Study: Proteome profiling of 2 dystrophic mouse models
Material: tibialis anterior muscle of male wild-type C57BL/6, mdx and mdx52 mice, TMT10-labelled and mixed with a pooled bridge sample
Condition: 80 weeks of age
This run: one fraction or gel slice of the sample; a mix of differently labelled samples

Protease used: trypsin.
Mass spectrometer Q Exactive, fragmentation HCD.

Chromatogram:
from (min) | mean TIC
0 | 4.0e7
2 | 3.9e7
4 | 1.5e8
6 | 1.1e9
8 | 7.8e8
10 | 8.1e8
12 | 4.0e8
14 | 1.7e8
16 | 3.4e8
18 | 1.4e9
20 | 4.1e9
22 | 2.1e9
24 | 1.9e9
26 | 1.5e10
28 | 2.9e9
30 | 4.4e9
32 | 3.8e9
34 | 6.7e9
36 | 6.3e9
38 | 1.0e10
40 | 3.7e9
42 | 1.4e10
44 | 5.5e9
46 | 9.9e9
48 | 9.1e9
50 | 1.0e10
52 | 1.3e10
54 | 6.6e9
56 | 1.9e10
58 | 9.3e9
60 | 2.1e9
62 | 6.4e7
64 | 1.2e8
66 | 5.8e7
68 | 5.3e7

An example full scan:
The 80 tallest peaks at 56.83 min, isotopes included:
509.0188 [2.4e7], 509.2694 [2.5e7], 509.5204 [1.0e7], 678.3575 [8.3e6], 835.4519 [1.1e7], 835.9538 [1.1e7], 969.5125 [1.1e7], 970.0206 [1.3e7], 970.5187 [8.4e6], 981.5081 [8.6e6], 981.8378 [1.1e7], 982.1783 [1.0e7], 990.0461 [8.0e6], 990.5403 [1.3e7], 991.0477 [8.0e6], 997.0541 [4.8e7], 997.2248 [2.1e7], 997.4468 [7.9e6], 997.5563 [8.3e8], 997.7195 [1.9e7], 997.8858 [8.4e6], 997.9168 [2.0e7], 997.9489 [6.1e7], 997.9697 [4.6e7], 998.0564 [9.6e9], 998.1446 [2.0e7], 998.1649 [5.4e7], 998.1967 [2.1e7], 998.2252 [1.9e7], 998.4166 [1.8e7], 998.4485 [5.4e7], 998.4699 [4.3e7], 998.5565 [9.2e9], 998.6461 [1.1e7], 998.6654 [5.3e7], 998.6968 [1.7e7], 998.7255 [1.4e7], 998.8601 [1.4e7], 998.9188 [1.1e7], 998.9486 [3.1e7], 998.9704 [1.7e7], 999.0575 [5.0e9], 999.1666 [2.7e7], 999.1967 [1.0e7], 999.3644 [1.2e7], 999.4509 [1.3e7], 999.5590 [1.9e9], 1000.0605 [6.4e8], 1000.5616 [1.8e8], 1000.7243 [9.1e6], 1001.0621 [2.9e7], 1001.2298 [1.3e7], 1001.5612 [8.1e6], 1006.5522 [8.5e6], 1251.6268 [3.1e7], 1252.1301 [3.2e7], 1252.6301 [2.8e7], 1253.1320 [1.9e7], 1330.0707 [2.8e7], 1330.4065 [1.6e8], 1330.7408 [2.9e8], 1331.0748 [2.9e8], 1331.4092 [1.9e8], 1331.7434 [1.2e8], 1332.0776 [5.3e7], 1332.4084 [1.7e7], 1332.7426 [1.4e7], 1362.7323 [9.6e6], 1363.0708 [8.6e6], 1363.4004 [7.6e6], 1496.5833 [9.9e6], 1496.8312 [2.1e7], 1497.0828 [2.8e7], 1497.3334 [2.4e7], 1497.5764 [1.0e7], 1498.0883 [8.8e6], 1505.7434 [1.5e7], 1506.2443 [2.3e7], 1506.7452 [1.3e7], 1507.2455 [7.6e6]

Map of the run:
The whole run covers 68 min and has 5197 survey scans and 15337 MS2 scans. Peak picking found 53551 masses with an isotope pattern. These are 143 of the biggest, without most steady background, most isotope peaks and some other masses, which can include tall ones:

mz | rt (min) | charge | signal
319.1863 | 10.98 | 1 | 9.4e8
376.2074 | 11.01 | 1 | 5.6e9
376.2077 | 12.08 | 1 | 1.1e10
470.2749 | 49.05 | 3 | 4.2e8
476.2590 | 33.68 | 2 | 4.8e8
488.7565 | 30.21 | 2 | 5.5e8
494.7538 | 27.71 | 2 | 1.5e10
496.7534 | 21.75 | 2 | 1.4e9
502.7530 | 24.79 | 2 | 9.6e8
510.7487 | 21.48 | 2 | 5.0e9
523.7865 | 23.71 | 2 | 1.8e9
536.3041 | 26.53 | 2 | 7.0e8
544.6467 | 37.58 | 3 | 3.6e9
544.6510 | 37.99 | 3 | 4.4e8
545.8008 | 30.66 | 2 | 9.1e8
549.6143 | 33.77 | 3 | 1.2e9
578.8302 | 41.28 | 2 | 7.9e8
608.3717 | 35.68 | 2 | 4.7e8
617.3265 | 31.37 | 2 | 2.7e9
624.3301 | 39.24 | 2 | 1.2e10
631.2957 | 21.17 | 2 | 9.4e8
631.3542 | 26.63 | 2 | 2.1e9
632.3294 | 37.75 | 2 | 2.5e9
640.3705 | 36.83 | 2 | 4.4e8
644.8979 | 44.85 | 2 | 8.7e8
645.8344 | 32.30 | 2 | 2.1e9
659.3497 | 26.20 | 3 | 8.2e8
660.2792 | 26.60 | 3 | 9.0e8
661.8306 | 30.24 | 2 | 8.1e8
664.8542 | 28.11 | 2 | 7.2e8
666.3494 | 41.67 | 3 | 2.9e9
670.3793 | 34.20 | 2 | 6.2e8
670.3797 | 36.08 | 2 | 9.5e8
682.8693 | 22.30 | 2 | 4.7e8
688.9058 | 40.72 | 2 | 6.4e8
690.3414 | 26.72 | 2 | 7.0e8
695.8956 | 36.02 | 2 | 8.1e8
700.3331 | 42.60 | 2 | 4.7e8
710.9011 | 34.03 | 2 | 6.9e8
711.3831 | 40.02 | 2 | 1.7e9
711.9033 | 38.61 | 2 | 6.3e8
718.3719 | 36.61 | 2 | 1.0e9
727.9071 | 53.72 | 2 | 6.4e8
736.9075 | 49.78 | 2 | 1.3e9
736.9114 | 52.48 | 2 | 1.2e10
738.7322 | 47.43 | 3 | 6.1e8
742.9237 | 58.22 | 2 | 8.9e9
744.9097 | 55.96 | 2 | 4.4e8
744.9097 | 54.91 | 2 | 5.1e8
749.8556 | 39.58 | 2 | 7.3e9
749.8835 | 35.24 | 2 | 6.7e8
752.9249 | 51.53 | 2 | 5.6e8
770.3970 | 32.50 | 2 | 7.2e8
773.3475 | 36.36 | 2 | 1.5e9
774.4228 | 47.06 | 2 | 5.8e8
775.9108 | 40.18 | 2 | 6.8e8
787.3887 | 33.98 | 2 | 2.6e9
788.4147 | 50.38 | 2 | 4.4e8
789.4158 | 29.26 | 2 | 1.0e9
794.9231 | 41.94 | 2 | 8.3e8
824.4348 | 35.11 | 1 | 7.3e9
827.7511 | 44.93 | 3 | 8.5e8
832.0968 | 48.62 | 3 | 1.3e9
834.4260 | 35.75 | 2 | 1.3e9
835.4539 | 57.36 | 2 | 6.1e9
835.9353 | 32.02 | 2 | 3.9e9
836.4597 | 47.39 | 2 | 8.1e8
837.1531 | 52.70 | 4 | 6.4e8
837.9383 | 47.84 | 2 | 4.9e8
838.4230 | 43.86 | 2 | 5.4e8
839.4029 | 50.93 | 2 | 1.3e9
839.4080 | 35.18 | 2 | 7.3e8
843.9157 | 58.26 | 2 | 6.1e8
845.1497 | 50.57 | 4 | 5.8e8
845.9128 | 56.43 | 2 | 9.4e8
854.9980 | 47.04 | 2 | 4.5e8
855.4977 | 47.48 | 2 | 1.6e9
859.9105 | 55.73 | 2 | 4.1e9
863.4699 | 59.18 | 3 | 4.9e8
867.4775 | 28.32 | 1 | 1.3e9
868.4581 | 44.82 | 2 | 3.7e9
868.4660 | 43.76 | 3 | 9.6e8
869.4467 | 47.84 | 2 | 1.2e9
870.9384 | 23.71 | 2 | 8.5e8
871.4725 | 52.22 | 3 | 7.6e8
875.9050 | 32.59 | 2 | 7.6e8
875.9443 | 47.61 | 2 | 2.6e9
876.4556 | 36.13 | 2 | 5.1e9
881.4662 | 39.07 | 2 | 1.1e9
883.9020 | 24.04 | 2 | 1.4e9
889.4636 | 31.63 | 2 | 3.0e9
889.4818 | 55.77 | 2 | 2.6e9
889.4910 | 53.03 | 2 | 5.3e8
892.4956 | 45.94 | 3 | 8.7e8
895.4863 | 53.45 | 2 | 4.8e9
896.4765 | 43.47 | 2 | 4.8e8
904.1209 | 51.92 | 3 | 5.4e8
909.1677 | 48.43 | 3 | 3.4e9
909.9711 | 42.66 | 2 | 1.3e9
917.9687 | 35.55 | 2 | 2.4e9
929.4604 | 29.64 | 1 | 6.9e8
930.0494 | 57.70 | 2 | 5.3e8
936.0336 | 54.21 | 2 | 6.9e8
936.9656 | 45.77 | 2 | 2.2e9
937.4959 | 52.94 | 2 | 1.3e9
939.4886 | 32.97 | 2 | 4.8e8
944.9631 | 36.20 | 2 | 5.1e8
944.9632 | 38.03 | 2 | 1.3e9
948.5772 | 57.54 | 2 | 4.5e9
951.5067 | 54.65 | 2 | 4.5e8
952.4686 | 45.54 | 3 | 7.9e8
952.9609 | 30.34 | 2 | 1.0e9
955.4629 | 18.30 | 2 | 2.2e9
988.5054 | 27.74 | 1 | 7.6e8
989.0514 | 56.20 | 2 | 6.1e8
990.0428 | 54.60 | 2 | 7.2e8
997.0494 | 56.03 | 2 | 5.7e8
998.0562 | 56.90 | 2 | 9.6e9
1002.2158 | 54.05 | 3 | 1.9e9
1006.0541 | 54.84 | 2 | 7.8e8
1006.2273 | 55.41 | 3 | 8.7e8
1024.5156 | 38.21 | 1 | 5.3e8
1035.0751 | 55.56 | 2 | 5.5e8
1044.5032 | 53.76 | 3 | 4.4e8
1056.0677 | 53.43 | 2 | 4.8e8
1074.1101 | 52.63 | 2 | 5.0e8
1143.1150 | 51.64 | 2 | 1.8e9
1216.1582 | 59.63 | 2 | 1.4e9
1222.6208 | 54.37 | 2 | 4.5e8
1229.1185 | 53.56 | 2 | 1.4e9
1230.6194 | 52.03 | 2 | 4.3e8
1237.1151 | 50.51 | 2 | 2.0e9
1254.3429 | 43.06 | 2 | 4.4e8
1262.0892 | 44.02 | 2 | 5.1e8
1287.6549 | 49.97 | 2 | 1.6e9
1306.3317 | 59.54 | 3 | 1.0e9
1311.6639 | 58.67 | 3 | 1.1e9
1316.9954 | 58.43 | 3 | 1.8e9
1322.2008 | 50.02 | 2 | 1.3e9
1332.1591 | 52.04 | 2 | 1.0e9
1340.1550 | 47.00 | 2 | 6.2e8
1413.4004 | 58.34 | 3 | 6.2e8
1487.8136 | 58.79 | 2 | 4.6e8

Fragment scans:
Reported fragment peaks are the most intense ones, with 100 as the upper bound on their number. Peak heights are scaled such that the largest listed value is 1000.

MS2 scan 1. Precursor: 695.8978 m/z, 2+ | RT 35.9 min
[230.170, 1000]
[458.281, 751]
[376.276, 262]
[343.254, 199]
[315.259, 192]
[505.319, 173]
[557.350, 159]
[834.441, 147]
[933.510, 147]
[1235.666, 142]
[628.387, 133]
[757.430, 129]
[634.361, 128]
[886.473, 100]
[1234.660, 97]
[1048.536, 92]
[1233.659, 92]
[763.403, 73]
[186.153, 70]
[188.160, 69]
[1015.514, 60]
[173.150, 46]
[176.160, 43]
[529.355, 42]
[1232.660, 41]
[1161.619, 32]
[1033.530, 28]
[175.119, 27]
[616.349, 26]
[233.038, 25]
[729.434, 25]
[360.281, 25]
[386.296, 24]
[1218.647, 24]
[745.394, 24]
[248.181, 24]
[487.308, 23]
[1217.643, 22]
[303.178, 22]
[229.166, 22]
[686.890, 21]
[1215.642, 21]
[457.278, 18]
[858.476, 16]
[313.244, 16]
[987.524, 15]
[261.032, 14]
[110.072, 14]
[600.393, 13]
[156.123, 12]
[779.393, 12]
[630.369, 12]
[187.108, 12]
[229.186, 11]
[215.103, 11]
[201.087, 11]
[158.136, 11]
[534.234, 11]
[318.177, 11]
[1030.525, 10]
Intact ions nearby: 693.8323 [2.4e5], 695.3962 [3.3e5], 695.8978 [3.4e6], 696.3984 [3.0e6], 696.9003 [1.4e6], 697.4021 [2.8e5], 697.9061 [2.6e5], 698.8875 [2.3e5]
Peptide candidates:
  (tmt)-IDVAEEEK(tmt) [very strong, 99%]
Assignments: internal DV-28 (187.11) | internal AE (201.09) | internal DV (215.10) | cleaved tag (230.17) | a1 (315.26) | b1 (343.25) | y1 (376.28) | b2 (458.28) | y2-18 (487.31) | y2 (505.32) | a3 (529.36) | b3 (557.35) | a4 (600.39) | y3-18 (616.35) | b4 (628.39) | y3 (634.36) | parent-18^2+ (686.89) | a5 (729.43) | y4-18 (745.39) | b5 (757.43) | y4 (763.40) | y5 (834.44) | a6 (858.48) | b6 (886.47) | y6 (933.51) | a7 (987.52) | b7 (1015.51) | y7-18 (1030.53) | y7 (1048.54)

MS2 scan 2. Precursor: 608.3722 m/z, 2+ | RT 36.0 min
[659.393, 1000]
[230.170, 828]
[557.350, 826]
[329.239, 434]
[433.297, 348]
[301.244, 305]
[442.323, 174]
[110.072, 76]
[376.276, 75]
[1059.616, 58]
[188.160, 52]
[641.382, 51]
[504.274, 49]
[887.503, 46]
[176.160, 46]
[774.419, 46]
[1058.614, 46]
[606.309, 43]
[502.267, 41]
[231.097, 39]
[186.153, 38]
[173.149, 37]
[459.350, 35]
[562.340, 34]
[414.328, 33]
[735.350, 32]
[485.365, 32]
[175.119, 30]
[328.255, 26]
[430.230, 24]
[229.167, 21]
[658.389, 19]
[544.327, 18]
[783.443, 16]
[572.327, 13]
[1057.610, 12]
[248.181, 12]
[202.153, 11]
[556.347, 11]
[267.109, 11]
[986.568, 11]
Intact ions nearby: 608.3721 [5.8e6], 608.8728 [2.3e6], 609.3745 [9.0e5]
Peptide candidates:
  (tmt)-VLDPEGK(tmt) [very strong, 99%]
Assignments: cleaved tag (230.17) | a1 (301.24) | b1 (329.24) | y1 (376.28) | a2 (414.33) | y2 (433.30) | b2 (442.32) | y3-18 (544.33) | b3 (557.35) | y3 (562.34) | y4-18 (641.38) | y4 (659.39) | y5 (774.42) | b5 (783.44) | y6 (887.50)

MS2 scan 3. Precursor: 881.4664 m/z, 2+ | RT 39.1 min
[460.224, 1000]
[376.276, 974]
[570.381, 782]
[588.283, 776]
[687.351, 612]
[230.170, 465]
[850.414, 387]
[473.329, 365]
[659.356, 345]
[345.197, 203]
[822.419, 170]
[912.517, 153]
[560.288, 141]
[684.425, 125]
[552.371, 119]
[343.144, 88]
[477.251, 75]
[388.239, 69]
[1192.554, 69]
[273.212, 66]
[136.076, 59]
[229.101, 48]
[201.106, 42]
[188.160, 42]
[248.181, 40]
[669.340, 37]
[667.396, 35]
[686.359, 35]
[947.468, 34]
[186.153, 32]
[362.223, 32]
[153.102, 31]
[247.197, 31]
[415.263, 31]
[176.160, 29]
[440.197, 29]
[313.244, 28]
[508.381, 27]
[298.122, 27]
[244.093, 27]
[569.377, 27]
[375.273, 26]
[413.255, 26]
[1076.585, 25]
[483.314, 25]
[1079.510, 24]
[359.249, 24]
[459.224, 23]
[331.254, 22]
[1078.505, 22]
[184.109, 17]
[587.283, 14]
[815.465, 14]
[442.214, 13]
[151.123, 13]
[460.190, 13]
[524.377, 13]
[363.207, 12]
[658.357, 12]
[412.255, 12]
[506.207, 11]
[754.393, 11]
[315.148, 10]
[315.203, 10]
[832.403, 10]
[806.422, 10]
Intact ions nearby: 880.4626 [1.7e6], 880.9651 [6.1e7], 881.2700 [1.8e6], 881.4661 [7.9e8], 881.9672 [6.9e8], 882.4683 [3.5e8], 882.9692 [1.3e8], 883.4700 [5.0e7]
Peptide candidates:
  (tmt)-DDQVYPMNPPK(tmt) [very strong, 99%]
Assignments: Imm-Y (136.08) | internal PM-28 (201.11) | internal PM (229.10) | cleaved tag (230.17) | internal DQ (244.09) | internal PMN (343.14) | b1 (345.20) | y1-17 (359.25) | y1 (376.28) | internal PMNP (440.20) | b2-18 (442.21) | b2 (460.22) | y2 (473.33) | internal YPMN (506.21) | y3-18 (552.37) | a3 (560.29) | y3 (570.38) | b3 (588.28) | a4 (659.36) | y4-17 (667.40) | b4-18 (669.34) | y4 (684.43) | b4 (687.35) | y5 (815.47) | a5 (822.42) | b5-18 (832.40) | b5 (850.41) | y6 (912.52) | b6 (947.47) | b7 (1078.51) | b7 isotope (1079.51) | b8 (1192.55)

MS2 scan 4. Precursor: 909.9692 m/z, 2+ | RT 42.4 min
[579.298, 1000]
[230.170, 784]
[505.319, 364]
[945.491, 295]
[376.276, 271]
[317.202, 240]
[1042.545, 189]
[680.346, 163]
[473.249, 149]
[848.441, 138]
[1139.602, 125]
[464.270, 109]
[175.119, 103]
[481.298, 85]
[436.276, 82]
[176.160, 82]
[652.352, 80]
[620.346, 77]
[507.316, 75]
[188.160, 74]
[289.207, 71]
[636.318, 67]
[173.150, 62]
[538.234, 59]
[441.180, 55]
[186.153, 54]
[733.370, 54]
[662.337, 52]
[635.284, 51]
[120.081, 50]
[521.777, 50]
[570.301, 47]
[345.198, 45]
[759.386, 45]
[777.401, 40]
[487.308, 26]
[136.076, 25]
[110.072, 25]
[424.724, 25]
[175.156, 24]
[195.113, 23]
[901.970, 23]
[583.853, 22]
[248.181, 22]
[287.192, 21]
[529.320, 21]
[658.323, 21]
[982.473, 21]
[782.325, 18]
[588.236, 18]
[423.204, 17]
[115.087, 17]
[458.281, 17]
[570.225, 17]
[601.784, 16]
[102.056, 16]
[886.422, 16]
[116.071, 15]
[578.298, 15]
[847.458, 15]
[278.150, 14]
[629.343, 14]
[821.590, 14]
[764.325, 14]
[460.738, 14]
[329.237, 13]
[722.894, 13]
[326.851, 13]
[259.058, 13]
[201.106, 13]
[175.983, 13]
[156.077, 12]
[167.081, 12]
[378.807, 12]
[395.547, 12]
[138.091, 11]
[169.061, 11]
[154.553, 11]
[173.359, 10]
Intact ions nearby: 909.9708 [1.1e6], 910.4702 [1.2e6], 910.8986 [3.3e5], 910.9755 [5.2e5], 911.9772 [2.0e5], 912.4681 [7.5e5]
Peptide candidates:
  (tmt)-SFDTPPPPMDEK(tmt) [very strong, 99%]
Assignments: Imm-E (102.06) | Imm-F (120.08) | internal PP (195.11) | cleaved tag (230.17) | a1 (289.21) | b1 (317.20) | y1 (376.28) | internal PPPM (423.20) | a2 (436.28) | internal PPMD (441.18) | b2 (464.27) | y6^2+ (473.25) | y2-18 (487.31) | y2 (505.32) | y7^2+ (521.78) | internal PPPMD (538.23) | internal PPMDE (570.23) | y8^2+ (570.30) | b3 (579.30) | y3 (620.35) | internal PPPPMD (635.28) | a4 (652.35) | b4-18 (662.34) | b4 (680.35) | y4-18 (733.37) | b5-18 (759.39) | b5 (777.40) | y5 (848.44) | y6 (945.49) | y7 (1042.55) | y8 (1139.60)

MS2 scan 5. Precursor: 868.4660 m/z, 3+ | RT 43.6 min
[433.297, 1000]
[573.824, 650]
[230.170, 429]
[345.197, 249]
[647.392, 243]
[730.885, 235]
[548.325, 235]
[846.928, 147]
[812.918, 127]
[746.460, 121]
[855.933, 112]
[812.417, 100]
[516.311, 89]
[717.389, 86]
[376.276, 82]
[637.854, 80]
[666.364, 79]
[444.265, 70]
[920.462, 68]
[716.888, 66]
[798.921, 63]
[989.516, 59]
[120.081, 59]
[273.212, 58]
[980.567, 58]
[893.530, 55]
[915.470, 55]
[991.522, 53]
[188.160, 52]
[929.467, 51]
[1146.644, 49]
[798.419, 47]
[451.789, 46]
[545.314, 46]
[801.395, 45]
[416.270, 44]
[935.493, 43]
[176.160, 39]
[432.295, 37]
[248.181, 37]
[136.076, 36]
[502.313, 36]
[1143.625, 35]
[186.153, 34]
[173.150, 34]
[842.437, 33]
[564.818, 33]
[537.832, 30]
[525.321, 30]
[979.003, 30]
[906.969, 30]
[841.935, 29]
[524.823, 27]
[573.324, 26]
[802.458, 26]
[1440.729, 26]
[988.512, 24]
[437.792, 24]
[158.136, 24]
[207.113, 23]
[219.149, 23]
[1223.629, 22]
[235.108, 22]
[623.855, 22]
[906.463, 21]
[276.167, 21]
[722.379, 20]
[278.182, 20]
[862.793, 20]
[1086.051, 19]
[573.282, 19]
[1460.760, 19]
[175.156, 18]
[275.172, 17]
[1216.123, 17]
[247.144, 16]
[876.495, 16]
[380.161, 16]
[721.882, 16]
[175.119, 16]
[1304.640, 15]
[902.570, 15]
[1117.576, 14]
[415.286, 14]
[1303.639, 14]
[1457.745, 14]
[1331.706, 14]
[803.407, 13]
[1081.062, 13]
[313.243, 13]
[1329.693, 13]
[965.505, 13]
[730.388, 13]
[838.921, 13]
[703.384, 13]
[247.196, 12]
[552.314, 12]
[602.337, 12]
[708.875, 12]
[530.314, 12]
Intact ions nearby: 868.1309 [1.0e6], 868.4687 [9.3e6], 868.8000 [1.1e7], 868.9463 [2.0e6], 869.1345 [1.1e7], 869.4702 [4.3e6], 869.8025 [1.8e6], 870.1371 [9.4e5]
Peptide candidates:
  (tmt)-DVTK(tmt)EDQGEYSFVVDGK(tmt) [very strong, 99%]
Assignments: Imm-F (120.08) | Imm-Y (136.08) | internal SF-28 (207.11) | internal FV-28 (219.15) | cleaved tag (230.17) | internal SF (235.11) | internal FV (247.14) | b1 (345.20) | y1 (376.28) | y2-18 (415.29) | a2 (416.27) | y2 (433.30) | b2 (444.27) | b4^2+ (451.79) | b5^2+ (516.31) | y3-18 (530.31) | b3 (545.31) | y3 (548.33) | b6-18^2+ (564.82) | b6^2+ (573.82) | internal K(tmt)ED (602.34) | b7^2+ (637.85) | y4 (647.39) | b8^2+ (666.36) | internal TK(tmt)ED (703.38) | b9-18^2+ (721.88) | b9-17^2+ (722.38) | b9^2+ (730.89) | y5 (746.46) | b10-18^2+ (803.41) | b10^2+ (812.42) | b10^2+ isotope (812.92) | b11-18^2+ (846.93) | b11^2+ (855.93) | parent-17^3+ (862.79) | y6-17 (876.50) | y6 (893.53) | b4 (902.57) | b12-18^2+ (920.46) | b12^2+ (929.47) | b13^2+ (979.00) | y7 (980.57) | b15^2+ (1086.05) | y8 (1143.63) | b6 (1146.64) | y10 (1329.69) | y11-17 (1440.73) | y11 (1457.75) | b9 (1460.76)

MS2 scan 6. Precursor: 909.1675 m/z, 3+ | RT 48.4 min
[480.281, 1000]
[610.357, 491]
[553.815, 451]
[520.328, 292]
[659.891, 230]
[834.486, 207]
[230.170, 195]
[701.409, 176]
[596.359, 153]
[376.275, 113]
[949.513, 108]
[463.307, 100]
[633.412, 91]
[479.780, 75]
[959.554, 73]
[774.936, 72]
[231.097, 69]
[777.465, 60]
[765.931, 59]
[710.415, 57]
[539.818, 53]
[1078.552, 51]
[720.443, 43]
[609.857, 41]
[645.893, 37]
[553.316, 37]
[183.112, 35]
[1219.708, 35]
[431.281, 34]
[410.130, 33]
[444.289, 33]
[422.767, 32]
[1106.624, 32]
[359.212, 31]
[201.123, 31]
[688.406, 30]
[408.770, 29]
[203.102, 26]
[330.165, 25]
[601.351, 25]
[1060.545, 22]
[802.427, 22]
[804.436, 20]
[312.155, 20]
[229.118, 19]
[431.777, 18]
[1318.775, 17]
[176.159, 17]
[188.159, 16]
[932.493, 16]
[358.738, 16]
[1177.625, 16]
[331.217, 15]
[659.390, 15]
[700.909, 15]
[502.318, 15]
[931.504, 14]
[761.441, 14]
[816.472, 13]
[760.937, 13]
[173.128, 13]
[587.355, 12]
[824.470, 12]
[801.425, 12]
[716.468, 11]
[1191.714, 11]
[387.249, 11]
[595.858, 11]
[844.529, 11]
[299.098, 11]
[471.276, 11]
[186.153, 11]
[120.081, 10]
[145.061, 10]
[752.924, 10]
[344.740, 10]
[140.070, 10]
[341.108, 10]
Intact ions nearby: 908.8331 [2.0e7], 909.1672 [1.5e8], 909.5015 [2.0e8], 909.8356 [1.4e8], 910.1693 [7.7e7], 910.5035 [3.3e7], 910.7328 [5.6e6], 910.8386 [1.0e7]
Peptide candidates:
  (tmt)-EK(tmt)GADFLVTEVEN(deam)GGSLGSK(tmt) [very strong, 99%]
Assignments: Imm-F (120.08) | internal GS (145.06) | internal VT-28 (173.13) | internal VT-18 (183.11) | internal VT (201.12) | internal TE-28 (203.10) | internal EV (229.12) | cleaved tag (230.17) | internal TE (231.10) | internal VTE-18 (312.16) | internal VTE (330.17) | a1 (331.22) | b2^2+ (358.74) | b1 (359.21) | y1 (376.28) | b3^2+ (387.25) | b4^2+ (422.77) | y2 (463.31) | b5-18^2+ (471.28) | b5^2+ (480.28) | y3-18 (502.32) | y3 (520.33) | b6^2+ (553.82) | b7-18^2+ (601.35) | b7^2+ (610.36) | y4 (633.41) | b8^2+ (659.89) | b9-18^2+ (701.41) | b9^2+ (710.42) | b2 (716.47) | y5 (720.44) | b10-18^2+ (765.93) | b10^2+ (774.94) | y6 (777.47) | y14-18^2+ (801.43) | y7-18 (816.47) | b11^2+ (824.47) | y7 (834.49) | b4 (844.53) | y8-18 (931.50) | y8-17 (932.49) | y8 (949.51) | b5 (959.55) | y9-18 (1060.55) | y9 (1078.55) | b6 (1106.62) | y10 (1177.63) | a7 (1191.71) | b7 (1219.71) | b8 (1318.78)

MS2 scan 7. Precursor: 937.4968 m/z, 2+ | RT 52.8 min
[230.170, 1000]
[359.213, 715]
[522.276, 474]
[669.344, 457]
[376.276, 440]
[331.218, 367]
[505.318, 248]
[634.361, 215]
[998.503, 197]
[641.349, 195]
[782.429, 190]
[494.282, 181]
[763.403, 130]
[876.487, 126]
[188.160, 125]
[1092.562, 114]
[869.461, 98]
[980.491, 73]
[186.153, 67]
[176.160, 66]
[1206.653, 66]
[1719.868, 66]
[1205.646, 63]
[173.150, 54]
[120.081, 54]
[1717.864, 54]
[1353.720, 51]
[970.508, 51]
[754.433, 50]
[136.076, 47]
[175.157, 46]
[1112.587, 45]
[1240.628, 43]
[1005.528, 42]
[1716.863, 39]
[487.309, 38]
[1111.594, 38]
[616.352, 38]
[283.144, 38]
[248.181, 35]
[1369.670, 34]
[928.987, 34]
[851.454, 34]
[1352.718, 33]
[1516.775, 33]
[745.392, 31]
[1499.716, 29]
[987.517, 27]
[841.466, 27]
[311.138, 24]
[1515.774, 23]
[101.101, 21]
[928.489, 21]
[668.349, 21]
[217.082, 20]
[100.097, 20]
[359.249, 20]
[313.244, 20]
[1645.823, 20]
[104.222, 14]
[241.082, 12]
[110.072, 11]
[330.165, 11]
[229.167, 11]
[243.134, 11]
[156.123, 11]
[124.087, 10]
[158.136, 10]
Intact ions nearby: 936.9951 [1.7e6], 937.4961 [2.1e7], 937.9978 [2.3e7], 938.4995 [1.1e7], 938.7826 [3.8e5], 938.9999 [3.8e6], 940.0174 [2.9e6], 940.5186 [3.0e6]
Peptide candidates:
  (tmt)-EYFLSEIEEEK(tmt) [very strong, 99%]
Assignments: Imm-F (120.08) | Imm-Y (136.08) | internal SE (217.08) | cleaved tag (230.17) | internal EI (243.13) | internal YF-28 (283.14) | internal YF (311.14) | internal LSE (330.17) | a1 (331.22) | b1 (359.21) | y1-17 (359.25) | y1 (376.28) | y2-18 (487.31) | a2 (494.28) | y2 (505.32) | b2 (522.28) | y3-18 (616.35) | y3 (634.36) | a3 (641.35) | y9-17^2+ (668.35) | b3 (669.34) | y4-18 (745.39) | a4 (754.43) | y4 (763.40) | b4 (782.43) | a5 (841.47) | b5-18 (851.45) | b5 (869.46) | y5 (876.49) | parent-18^2+ (928.49) | parent-17^2+ (928.99) | a6 (970.51) | b6-18 (980.49) | y6-18 (987.52) | b6 (998.50) | y6 (1005.53) | y7 (1092.56) | b7 (1111.59) | y8 (1205.65) | y8 isotope (1206.65) | b8 (1240.63) | y9 (1352.72) | y9 isotope (1353.72) | b9 (1369.67) | y10 (1515.77) | y10 isotope (1516.78)

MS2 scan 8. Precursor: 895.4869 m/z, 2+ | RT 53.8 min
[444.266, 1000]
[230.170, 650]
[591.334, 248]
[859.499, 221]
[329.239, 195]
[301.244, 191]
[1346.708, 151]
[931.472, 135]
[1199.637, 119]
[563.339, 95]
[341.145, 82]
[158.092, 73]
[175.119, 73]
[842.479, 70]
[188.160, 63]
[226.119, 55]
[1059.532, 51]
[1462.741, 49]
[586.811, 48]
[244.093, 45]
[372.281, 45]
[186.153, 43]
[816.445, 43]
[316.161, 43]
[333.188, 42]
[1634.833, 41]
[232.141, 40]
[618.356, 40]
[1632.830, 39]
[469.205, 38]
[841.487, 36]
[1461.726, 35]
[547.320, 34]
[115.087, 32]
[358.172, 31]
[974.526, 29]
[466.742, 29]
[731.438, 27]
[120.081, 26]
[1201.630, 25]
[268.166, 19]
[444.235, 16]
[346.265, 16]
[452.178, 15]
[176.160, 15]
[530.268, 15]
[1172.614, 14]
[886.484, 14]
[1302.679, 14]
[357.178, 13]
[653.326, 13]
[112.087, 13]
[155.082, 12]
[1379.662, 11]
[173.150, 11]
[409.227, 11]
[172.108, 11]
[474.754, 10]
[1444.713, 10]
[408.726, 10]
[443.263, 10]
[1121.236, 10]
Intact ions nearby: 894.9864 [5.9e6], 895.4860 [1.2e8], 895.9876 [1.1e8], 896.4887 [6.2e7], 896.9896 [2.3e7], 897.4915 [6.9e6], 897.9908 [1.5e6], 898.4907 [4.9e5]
Peptide candidates:
  (tmt)-VDFPQDQLATLTGR [very strong, 99%]
Assignments: Imm-R-17 (112.09) | Imm-F (120.08) | y1-17 (158.09) | y1 (175.12) | internal PQ (226.12) | cleaved tag (230.17) | y2 (232.14) | internal QD (244.09) | a1 (301.24) | y3-17 (316.16) | b1 (329.24) | y3 (333.19) | internal PQD (341.15) | internal DQL (357.18) | b2 (444.27) | internal PQDQ (469.21) | y5 (547.32) | a3 (563.34) | b3 (591.33) | y6 (618.36) | internal PQDQLA (653.33) | y7 (731.44) | b5 (816.45) | y8-18 (841.49) | y8-17 (842.48) | y8 (859.50) | parent-18^2+ (886.48) | b6 (931.47) | y9 (974.53) | b7 (1059.53) | b8 (1172.61) | y11 (1199.64) | y12 (1346.71) | y13-17 (1444.71) | y13 (1461.73) | y13 isotope (1462.74)

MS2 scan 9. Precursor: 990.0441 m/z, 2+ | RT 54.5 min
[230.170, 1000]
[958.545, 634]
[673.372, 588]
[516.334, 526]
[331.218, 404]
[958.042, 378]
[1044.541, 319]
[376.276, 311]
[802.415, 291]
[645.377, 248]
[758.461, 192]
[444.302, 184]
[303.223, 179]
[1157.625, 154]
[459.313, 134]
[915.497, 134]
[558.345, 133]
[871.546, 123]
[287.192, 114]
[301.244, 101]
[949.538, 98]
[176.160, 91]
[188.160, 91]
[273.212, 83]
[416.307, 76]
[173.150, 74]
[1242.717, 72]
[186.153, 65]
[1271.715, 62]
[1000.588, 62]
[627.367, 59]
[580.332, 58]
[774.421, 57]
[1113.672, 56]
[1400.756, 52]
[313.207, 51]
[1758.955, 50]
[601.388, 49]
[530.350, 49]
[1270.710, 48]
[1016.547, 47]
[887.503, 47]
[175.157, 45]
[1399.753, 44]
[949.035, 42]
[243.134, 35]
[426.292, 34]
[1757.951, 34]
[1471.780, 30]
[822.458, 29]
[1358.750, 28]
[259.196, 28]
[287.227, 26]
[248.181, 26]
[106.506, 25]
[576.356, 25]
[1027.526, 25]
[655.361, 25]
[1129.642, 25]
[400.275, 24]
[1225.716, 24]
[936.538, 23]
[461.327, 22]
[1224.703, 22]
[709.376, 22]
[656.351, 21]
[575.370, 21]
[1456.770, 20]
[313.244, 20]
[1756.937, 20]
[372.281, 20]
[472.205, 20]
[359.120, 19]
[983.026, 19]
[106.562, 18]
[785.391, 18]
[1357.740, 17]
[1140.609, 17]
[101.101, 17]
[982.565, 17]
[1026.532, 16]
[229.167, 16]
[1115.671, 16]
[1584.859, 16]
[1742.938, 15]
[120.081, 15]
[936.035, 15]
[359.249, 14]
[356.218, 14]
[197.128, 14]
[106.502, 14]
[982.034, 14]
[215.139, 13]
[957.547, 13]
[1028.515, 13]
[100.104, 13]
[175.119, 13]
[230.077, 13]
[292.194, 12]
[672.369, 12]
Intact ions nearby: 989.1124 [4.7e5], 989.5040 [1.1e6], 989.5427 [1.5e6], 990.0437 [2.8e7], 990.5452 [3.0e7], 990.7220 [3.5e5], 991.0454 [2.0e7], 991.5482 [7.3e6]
Peptide candidates:
  (tmt)-TLNDELEIIEGM(ox)K(tmt) [very strong, 99%]
Assignments: cleaved tag (230.17) | a1 (303.22) | b1 (331.22) | internal LEI (356.22) | internal NDE (359.12) | y1-17 (359.25) | y1 (376.28) | a2 (416.31) | b2-18 (426.29) | b2 (444.30) | y2-64 (459.31) | internal LNDE (472.21) | y3-64 (516.33) | a3 (530.35) | b3 (558.35) | y3 (580.33) | a4 (645.38) | b4-18 (655.36) | b4-17 (656.35) | b4 (673.37) | y4 (709.38) | y5-64 (758.46) | a5 (774.42) | b5-17 (785.39) | b5 (802.42) | y5 (822.46) | y6-64 (871.55) | a6 (887.50) | b6 (915.50) | parent-64^2+ (958.04) | parent-64^2+ isotope (958.55) | y7-64 (1000.59) | a7 (1016.55) | b7-18 (1026.53) | b7 (1044.54) | y8-64 (1113.67) | b8 (1157.63) | a9 (1242.72) | b9 (1270.71) | b9 isotope (1271.72) | y10-64 (1357.74) | y10-64 isotope (1358.75) | b10 (1399.75) | b10 isotope (1400.76) | b11 (1456.77) | y11-64 (1471.78) | y12-64 (1584.86)

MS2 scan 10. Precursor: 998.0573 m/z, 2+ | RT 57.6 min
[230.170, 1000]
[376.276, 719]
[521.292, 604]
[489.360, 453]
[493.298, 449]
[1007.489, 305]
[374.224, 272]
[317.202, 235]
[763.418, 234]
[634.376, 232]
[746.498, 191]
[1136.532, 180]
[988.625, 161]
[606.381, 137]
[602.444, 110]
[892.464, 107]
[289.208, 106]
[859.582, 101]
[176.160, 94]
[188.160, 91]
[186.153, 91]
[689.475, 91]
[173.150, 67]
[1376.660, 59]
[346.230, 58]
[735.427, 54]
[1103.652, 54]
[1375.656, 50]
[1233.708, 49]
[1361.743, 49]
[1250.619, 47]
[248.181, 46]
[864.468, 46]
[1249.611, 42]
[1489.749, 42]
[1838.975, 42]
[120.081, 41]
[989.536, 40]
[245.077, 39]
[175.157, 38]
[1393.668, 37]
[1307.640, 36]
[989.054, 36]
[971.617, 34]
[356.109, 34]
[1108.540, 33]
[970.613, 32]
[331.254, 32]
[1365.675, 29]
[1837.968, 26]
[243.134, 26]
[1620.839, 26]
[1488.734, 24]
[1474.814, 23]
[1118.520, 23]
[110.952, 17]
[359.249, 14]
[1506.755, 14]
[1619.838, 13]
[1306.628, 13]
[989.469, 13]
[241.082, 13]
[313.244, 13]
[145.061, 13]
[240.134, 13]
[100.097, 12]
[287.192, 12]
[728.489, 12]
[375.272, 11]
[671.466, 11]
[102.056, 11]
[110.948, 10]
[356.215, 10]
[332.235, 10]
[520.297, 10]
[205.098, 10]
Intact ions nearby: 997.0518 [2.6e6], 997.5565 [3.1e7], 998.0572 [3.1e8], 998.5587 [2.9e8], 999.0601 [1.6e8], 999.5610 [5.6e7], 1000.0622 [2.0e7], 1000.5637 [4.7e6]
Peptide candidates:
  (tmt)-SGFIEEDELGSILK(tmt) [very strong, 99%]
Assignments: Imm-E (102.06) | Imm-F (120.08) | internal GS (145.06) | internal GF (205.10) | cleaved tag (230.17) | internal IE (243.13) | internal ED (245.08) | a1 (289.21) | b1 (317.20) | a2 (346.23) | b2-18 (356.22) | y1-17 (359.25) | b2 (374.22) | y1 (376.28) | y2 (489.36) | a3 (493.30) | b3 (521.29) | y3 (602.44) | a4 (606.38) | b4 (634.38) | y4-18 (671.47) | y4 (689.48) | y5-18 (728.49) | a5 (735.43) | y5 (746.50) | b5 (763.42) | y6 (859.58) | a6 (864.47) | b6 (892.46) | y7-18 (970.61) | y7-18 isotope (971.62) | y7 (988.63) | parent-18^2+ (989.05) | parent-17^2+ (989.54) | b7 (1007.49) | y8 (1103.65) | a8 (1108.54) | b8-18 (1118.52) | b8 (1136.53) | b9 (1249.61) | b9 isotope (1250.62) | b10 (1306.63) | y10 (1361.74) | a11 (1365.68) | b11-18 (1375.66) | b11-18 isotope (1376.66) | b11 (1393.67) | y11 (1474.81) | b12-18 (1488.73) | b12-18 isotope (1489.75) | b12 (1506.76) | b13 (1619.84) | b13 isotope (1620.84)

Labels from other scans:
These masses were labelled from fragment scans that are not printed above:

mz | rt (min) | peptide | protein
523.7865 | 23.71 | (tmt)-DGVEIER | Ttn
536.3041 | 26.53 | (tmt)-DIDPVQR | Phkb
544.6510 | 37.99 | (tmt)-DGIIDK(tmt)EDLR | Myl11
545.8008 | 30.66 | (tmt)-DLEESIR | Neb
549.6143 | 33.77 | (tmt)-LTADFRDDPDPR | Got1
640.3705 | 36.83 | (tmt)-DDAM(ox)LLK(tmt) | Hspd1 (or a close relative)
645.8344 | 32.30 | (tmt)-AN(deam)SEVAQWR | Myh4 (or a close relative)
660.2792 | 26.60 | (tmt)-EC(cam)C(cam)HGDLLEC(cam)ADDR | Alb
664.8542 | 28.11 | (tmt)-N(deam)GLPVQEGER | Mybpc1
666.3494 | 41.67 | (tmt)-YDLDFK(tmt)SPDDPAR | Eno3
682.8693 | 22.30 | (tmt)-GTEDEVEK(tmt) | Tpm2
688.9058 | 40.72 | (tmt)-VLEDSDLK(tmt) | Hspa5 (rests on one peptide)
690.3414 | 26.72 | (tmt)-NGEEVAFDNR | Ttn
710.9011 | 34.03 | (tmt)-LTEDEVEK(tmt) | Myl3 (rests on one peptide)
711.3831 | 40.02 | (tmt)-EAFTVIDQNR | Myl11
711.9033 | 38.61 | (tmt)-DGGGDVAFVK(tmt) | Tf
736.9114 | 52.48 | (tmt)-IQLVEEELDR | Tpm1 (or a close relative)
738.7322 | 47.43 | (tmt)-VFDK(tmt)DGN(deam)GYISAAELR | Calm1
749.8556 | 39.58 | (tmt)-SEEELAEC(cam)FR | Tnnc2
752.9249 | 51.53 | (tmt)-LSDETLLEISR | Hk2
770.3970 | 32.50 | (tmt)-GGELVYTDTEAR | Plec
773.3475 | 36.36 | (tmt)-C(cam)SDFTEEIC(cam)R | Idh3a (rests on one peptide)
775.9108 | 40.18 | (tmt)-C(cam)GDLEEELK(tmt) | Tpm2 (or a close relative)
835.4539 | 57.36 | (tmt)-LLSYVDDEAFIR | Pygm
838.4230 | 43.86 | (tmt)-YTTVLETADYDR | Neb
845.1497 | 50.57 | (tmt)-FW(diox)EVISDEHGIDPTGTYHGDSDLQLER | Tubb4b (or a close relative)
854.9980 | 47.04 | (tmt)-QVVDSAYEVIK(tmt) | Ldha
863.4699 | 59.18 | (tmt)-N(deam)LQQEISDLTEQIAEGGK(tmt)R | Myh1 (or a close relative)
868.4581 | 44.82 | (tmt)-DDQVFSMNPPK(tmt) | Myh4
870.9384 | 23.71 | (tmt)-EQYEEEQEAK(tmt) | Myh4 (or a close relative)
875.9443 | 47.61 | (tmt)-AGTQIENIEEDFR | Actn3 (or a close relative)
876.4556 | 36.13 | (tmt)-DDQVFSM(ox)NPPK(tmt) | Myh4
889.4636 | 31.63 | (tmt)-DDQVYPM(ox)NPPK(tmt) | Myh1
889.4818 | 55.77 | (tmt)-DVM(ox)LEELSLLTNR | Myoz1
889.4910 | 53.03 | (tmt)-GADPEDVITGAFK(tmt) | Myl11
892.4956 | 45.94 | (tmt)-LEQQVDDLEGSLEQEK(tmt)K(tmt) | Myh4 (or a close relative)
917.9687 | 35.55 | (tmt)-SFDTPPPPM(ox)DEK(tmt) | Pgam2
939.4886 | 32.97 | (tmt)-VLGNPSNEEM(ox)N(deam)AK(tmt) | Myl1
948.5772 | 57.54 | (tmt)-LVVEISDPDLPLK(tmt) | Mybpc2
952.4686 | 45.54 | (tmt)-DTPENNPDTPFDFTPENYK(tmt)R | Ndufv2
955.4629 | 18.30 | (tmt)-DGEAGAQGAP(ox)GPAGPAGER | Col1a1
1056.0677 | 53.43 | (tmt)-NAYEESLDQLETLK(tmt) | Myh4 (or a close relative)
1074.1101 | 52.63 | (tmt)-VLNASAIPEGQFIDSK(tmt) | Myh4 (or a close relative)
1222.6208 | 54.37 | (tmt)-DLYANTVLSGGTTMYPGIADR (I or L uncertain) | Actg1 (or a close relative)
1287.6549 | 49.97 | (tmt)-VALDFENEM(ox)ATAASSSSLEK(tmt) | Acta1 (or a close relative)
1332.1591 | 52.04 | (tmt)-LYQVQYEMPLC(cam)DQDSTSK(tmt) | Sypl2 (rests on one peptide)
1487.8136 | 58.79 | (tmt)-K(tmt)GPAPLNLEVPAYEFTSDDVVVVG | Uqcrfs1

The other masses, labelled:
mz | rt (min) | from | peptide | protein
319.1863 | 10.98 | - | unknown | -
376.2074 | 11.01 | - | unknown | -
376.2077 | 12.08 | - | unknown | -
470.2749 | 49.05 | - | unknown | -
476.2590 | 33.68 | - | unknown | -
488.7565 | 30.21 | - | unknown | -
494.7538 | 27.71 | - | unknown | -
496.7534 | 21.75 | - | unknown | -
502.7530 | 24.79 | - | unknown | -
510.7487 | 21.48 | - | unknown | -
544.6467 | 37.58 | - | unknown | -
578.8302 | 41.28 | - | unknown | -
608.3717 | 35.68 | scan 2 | (tmt)-VLDPEGK(tmt) | Myl11 (or a close relative)
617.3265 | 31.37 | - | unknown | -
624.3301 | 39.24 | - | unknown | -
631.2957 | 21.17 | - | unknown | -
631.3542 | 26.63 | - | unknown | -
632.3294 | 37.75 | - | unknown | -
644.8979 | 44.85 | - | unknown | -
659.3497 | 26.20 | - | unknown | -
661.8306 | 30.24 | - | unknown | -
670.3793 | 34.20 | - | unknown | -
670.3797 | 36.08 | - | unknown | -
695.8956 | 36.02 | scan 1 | (tmt)-IDVAEEEK(tmt) | Tnni2
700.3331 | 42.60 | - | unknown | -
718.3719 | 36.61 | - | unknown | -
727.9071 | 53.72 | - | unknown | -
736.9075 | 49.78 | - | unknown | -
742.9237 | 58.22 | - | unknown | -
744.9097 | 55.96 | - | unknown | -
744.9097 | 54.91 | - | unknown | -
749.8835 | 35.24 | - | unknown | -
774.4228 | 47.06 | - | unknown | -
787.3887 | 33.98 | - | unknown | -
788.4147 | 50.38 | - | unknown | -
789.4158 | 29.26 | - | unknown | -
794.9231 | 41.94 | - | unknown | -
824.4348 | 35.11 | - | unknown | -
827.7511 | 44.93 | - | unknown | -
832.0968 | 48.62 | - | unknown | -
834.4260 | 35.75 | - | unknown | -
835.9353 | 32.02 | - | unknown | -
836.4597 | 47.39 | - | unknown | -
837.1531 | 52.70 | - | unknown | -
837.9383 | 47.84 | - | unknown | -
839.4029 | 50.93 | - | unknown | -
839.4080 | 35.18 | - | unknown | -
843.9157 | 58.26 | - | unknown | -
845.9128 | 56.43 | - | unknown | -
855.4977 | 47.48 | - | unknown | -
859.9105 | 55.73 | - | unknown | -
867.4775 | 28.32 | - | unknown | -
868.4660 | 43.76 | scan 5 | (tmt)-DVTK(tmt)EDQGEYSFVVDGK(tmt) | Ttn
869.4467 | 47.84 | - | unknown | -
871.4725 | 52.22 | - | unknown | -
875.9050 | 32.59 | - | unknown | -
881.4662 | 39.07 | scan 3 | (tmt)-DDQVYPMNPPK(tmt) | Myh1
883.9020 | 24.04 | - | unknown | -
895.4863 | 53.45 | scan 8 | (tmt)-VDFPQDQLATLTGR | Mdh2
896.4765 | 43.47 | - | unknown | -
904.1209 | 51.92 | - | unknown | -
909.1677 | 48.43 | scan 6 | (tmt)-EK(tmt)GADFLVTEVEN(deam)GGSLGSK(tmt) | Pkm
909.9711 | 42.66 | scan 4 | (tmt)-SFDTPPPPMDEK(tmt) | Pgam2
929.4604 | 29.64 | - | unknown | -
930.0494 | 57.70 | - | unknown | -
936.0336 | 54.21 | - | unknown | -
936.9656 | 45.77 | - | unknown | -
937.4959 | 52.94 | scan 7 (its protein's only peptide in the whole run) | (tmt)-EYFLSEIEEEK(tmt) | Klhl41 (rests on one peptide)
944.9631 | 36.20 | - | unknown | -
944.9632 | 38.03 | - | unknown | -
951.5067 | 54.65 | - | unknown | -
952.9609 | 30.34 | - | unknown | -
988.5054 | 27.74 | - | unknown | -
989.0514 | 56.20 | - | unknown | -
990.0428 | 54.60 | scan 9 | (tmt)-TLNDELEIIEGM(ox)K(tmt) | Hspd1
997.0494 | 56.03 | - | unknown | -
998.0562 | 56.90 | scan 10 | (tmt)-SGFIEEDELGSILK(tmt) | Pvalb
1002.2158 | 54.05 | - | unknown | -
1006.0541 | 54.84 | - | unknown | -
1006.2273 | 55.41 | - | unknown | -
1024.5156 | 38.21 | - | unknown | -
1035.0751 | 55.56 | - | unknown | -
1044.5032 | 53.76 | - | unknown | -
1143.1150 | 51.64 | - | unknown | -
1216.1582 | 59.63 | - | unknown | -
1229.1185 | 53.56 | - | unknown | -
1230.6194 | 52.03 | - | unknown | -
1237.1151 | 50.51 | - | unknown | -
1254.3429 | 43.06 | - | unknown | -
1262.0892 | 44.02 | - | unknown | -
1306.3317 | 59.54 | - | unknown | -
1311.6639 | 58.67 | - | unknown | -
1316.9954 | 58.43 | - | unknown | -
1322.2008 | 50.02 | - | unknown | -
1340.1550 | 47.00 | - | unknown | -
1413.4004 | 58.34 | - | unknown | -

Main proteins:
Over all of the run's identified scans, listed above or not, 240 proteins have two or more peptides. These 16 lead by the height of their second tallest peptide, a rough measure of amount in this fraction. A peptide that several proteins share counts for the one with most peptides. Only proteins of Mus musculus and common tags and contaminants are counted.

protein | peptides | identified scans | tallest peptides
Myosin-4 (Myh4, Q5SX39) | 97 | 203 | 5.1e9 2.7e9 2.1e9
Actin, alpha skeletal muscle (Acta1, P68134) | 14 | 61 | 5.4e9 1.6e9 6.1e8
Titin (Ttn, A2ASS6) | 190 | 236 | 1.8e9 9.6e8 7.9e8
Nebulin (Neb, A0A571BF58) | 44 | 55 | 9.1e8 5.4e8 1.1e8
Myosin regulatory light chain 11 (Myl11, P97457) | 14 | 34 | 1.7e9 5.3e8 4.7e8
Myosin-1 (Myh1, Q5SX40) | 25 | 42 | 3.0e9 4.9e8 1.2e8
Tropomyosin beta chain (Tpm2, P58774) | 12 | 17 | 6.8e8 4.7e8 6.8e7
60 kDa heat shock protein, mitochondrial (Hspd1, P63038) | 2 | 4 | 7.2e8 4.4e8
Tropomyosin alpha-1 chain (Tpm1, P58771) | 18 | 38 | 1.2e10 3.8e8 3.8e8
Glycogen phosphorylase, muscle form (Pygm, Q9WUB3) | 12 | 16 | 6.1e9 3.7e8 4.6e7
Parvalbumin alpha (Pvalb, P32848) | 6 | 22 | 9.6e9 3.6e8 2.0e8
Sarcoplasmic/endoplasmic reticulum calcium ATPase 1 (Atp2a1, Q8R429) | 24 | 36 | 4.4e8 3.3e8 1.0e8
Aspartate aminotransferase, cytoplasmic (Got1, P05201) | 3 | 6 | 1.2e9 3.3e8 1.8e7
Filamin-C (Flnc, Q8VHX6) | 12 | 17 | 3.7e8 2.5e8 2.1e8
Plectin (Plec, Q9QXS1) | 11 | 14 | 7.2e8 2.5e8 9.1e6
Troponin C, skeletal muscle (Tnnc2, P20801) | 10 | 21 | 7.3e9 2.4e8 1.8e7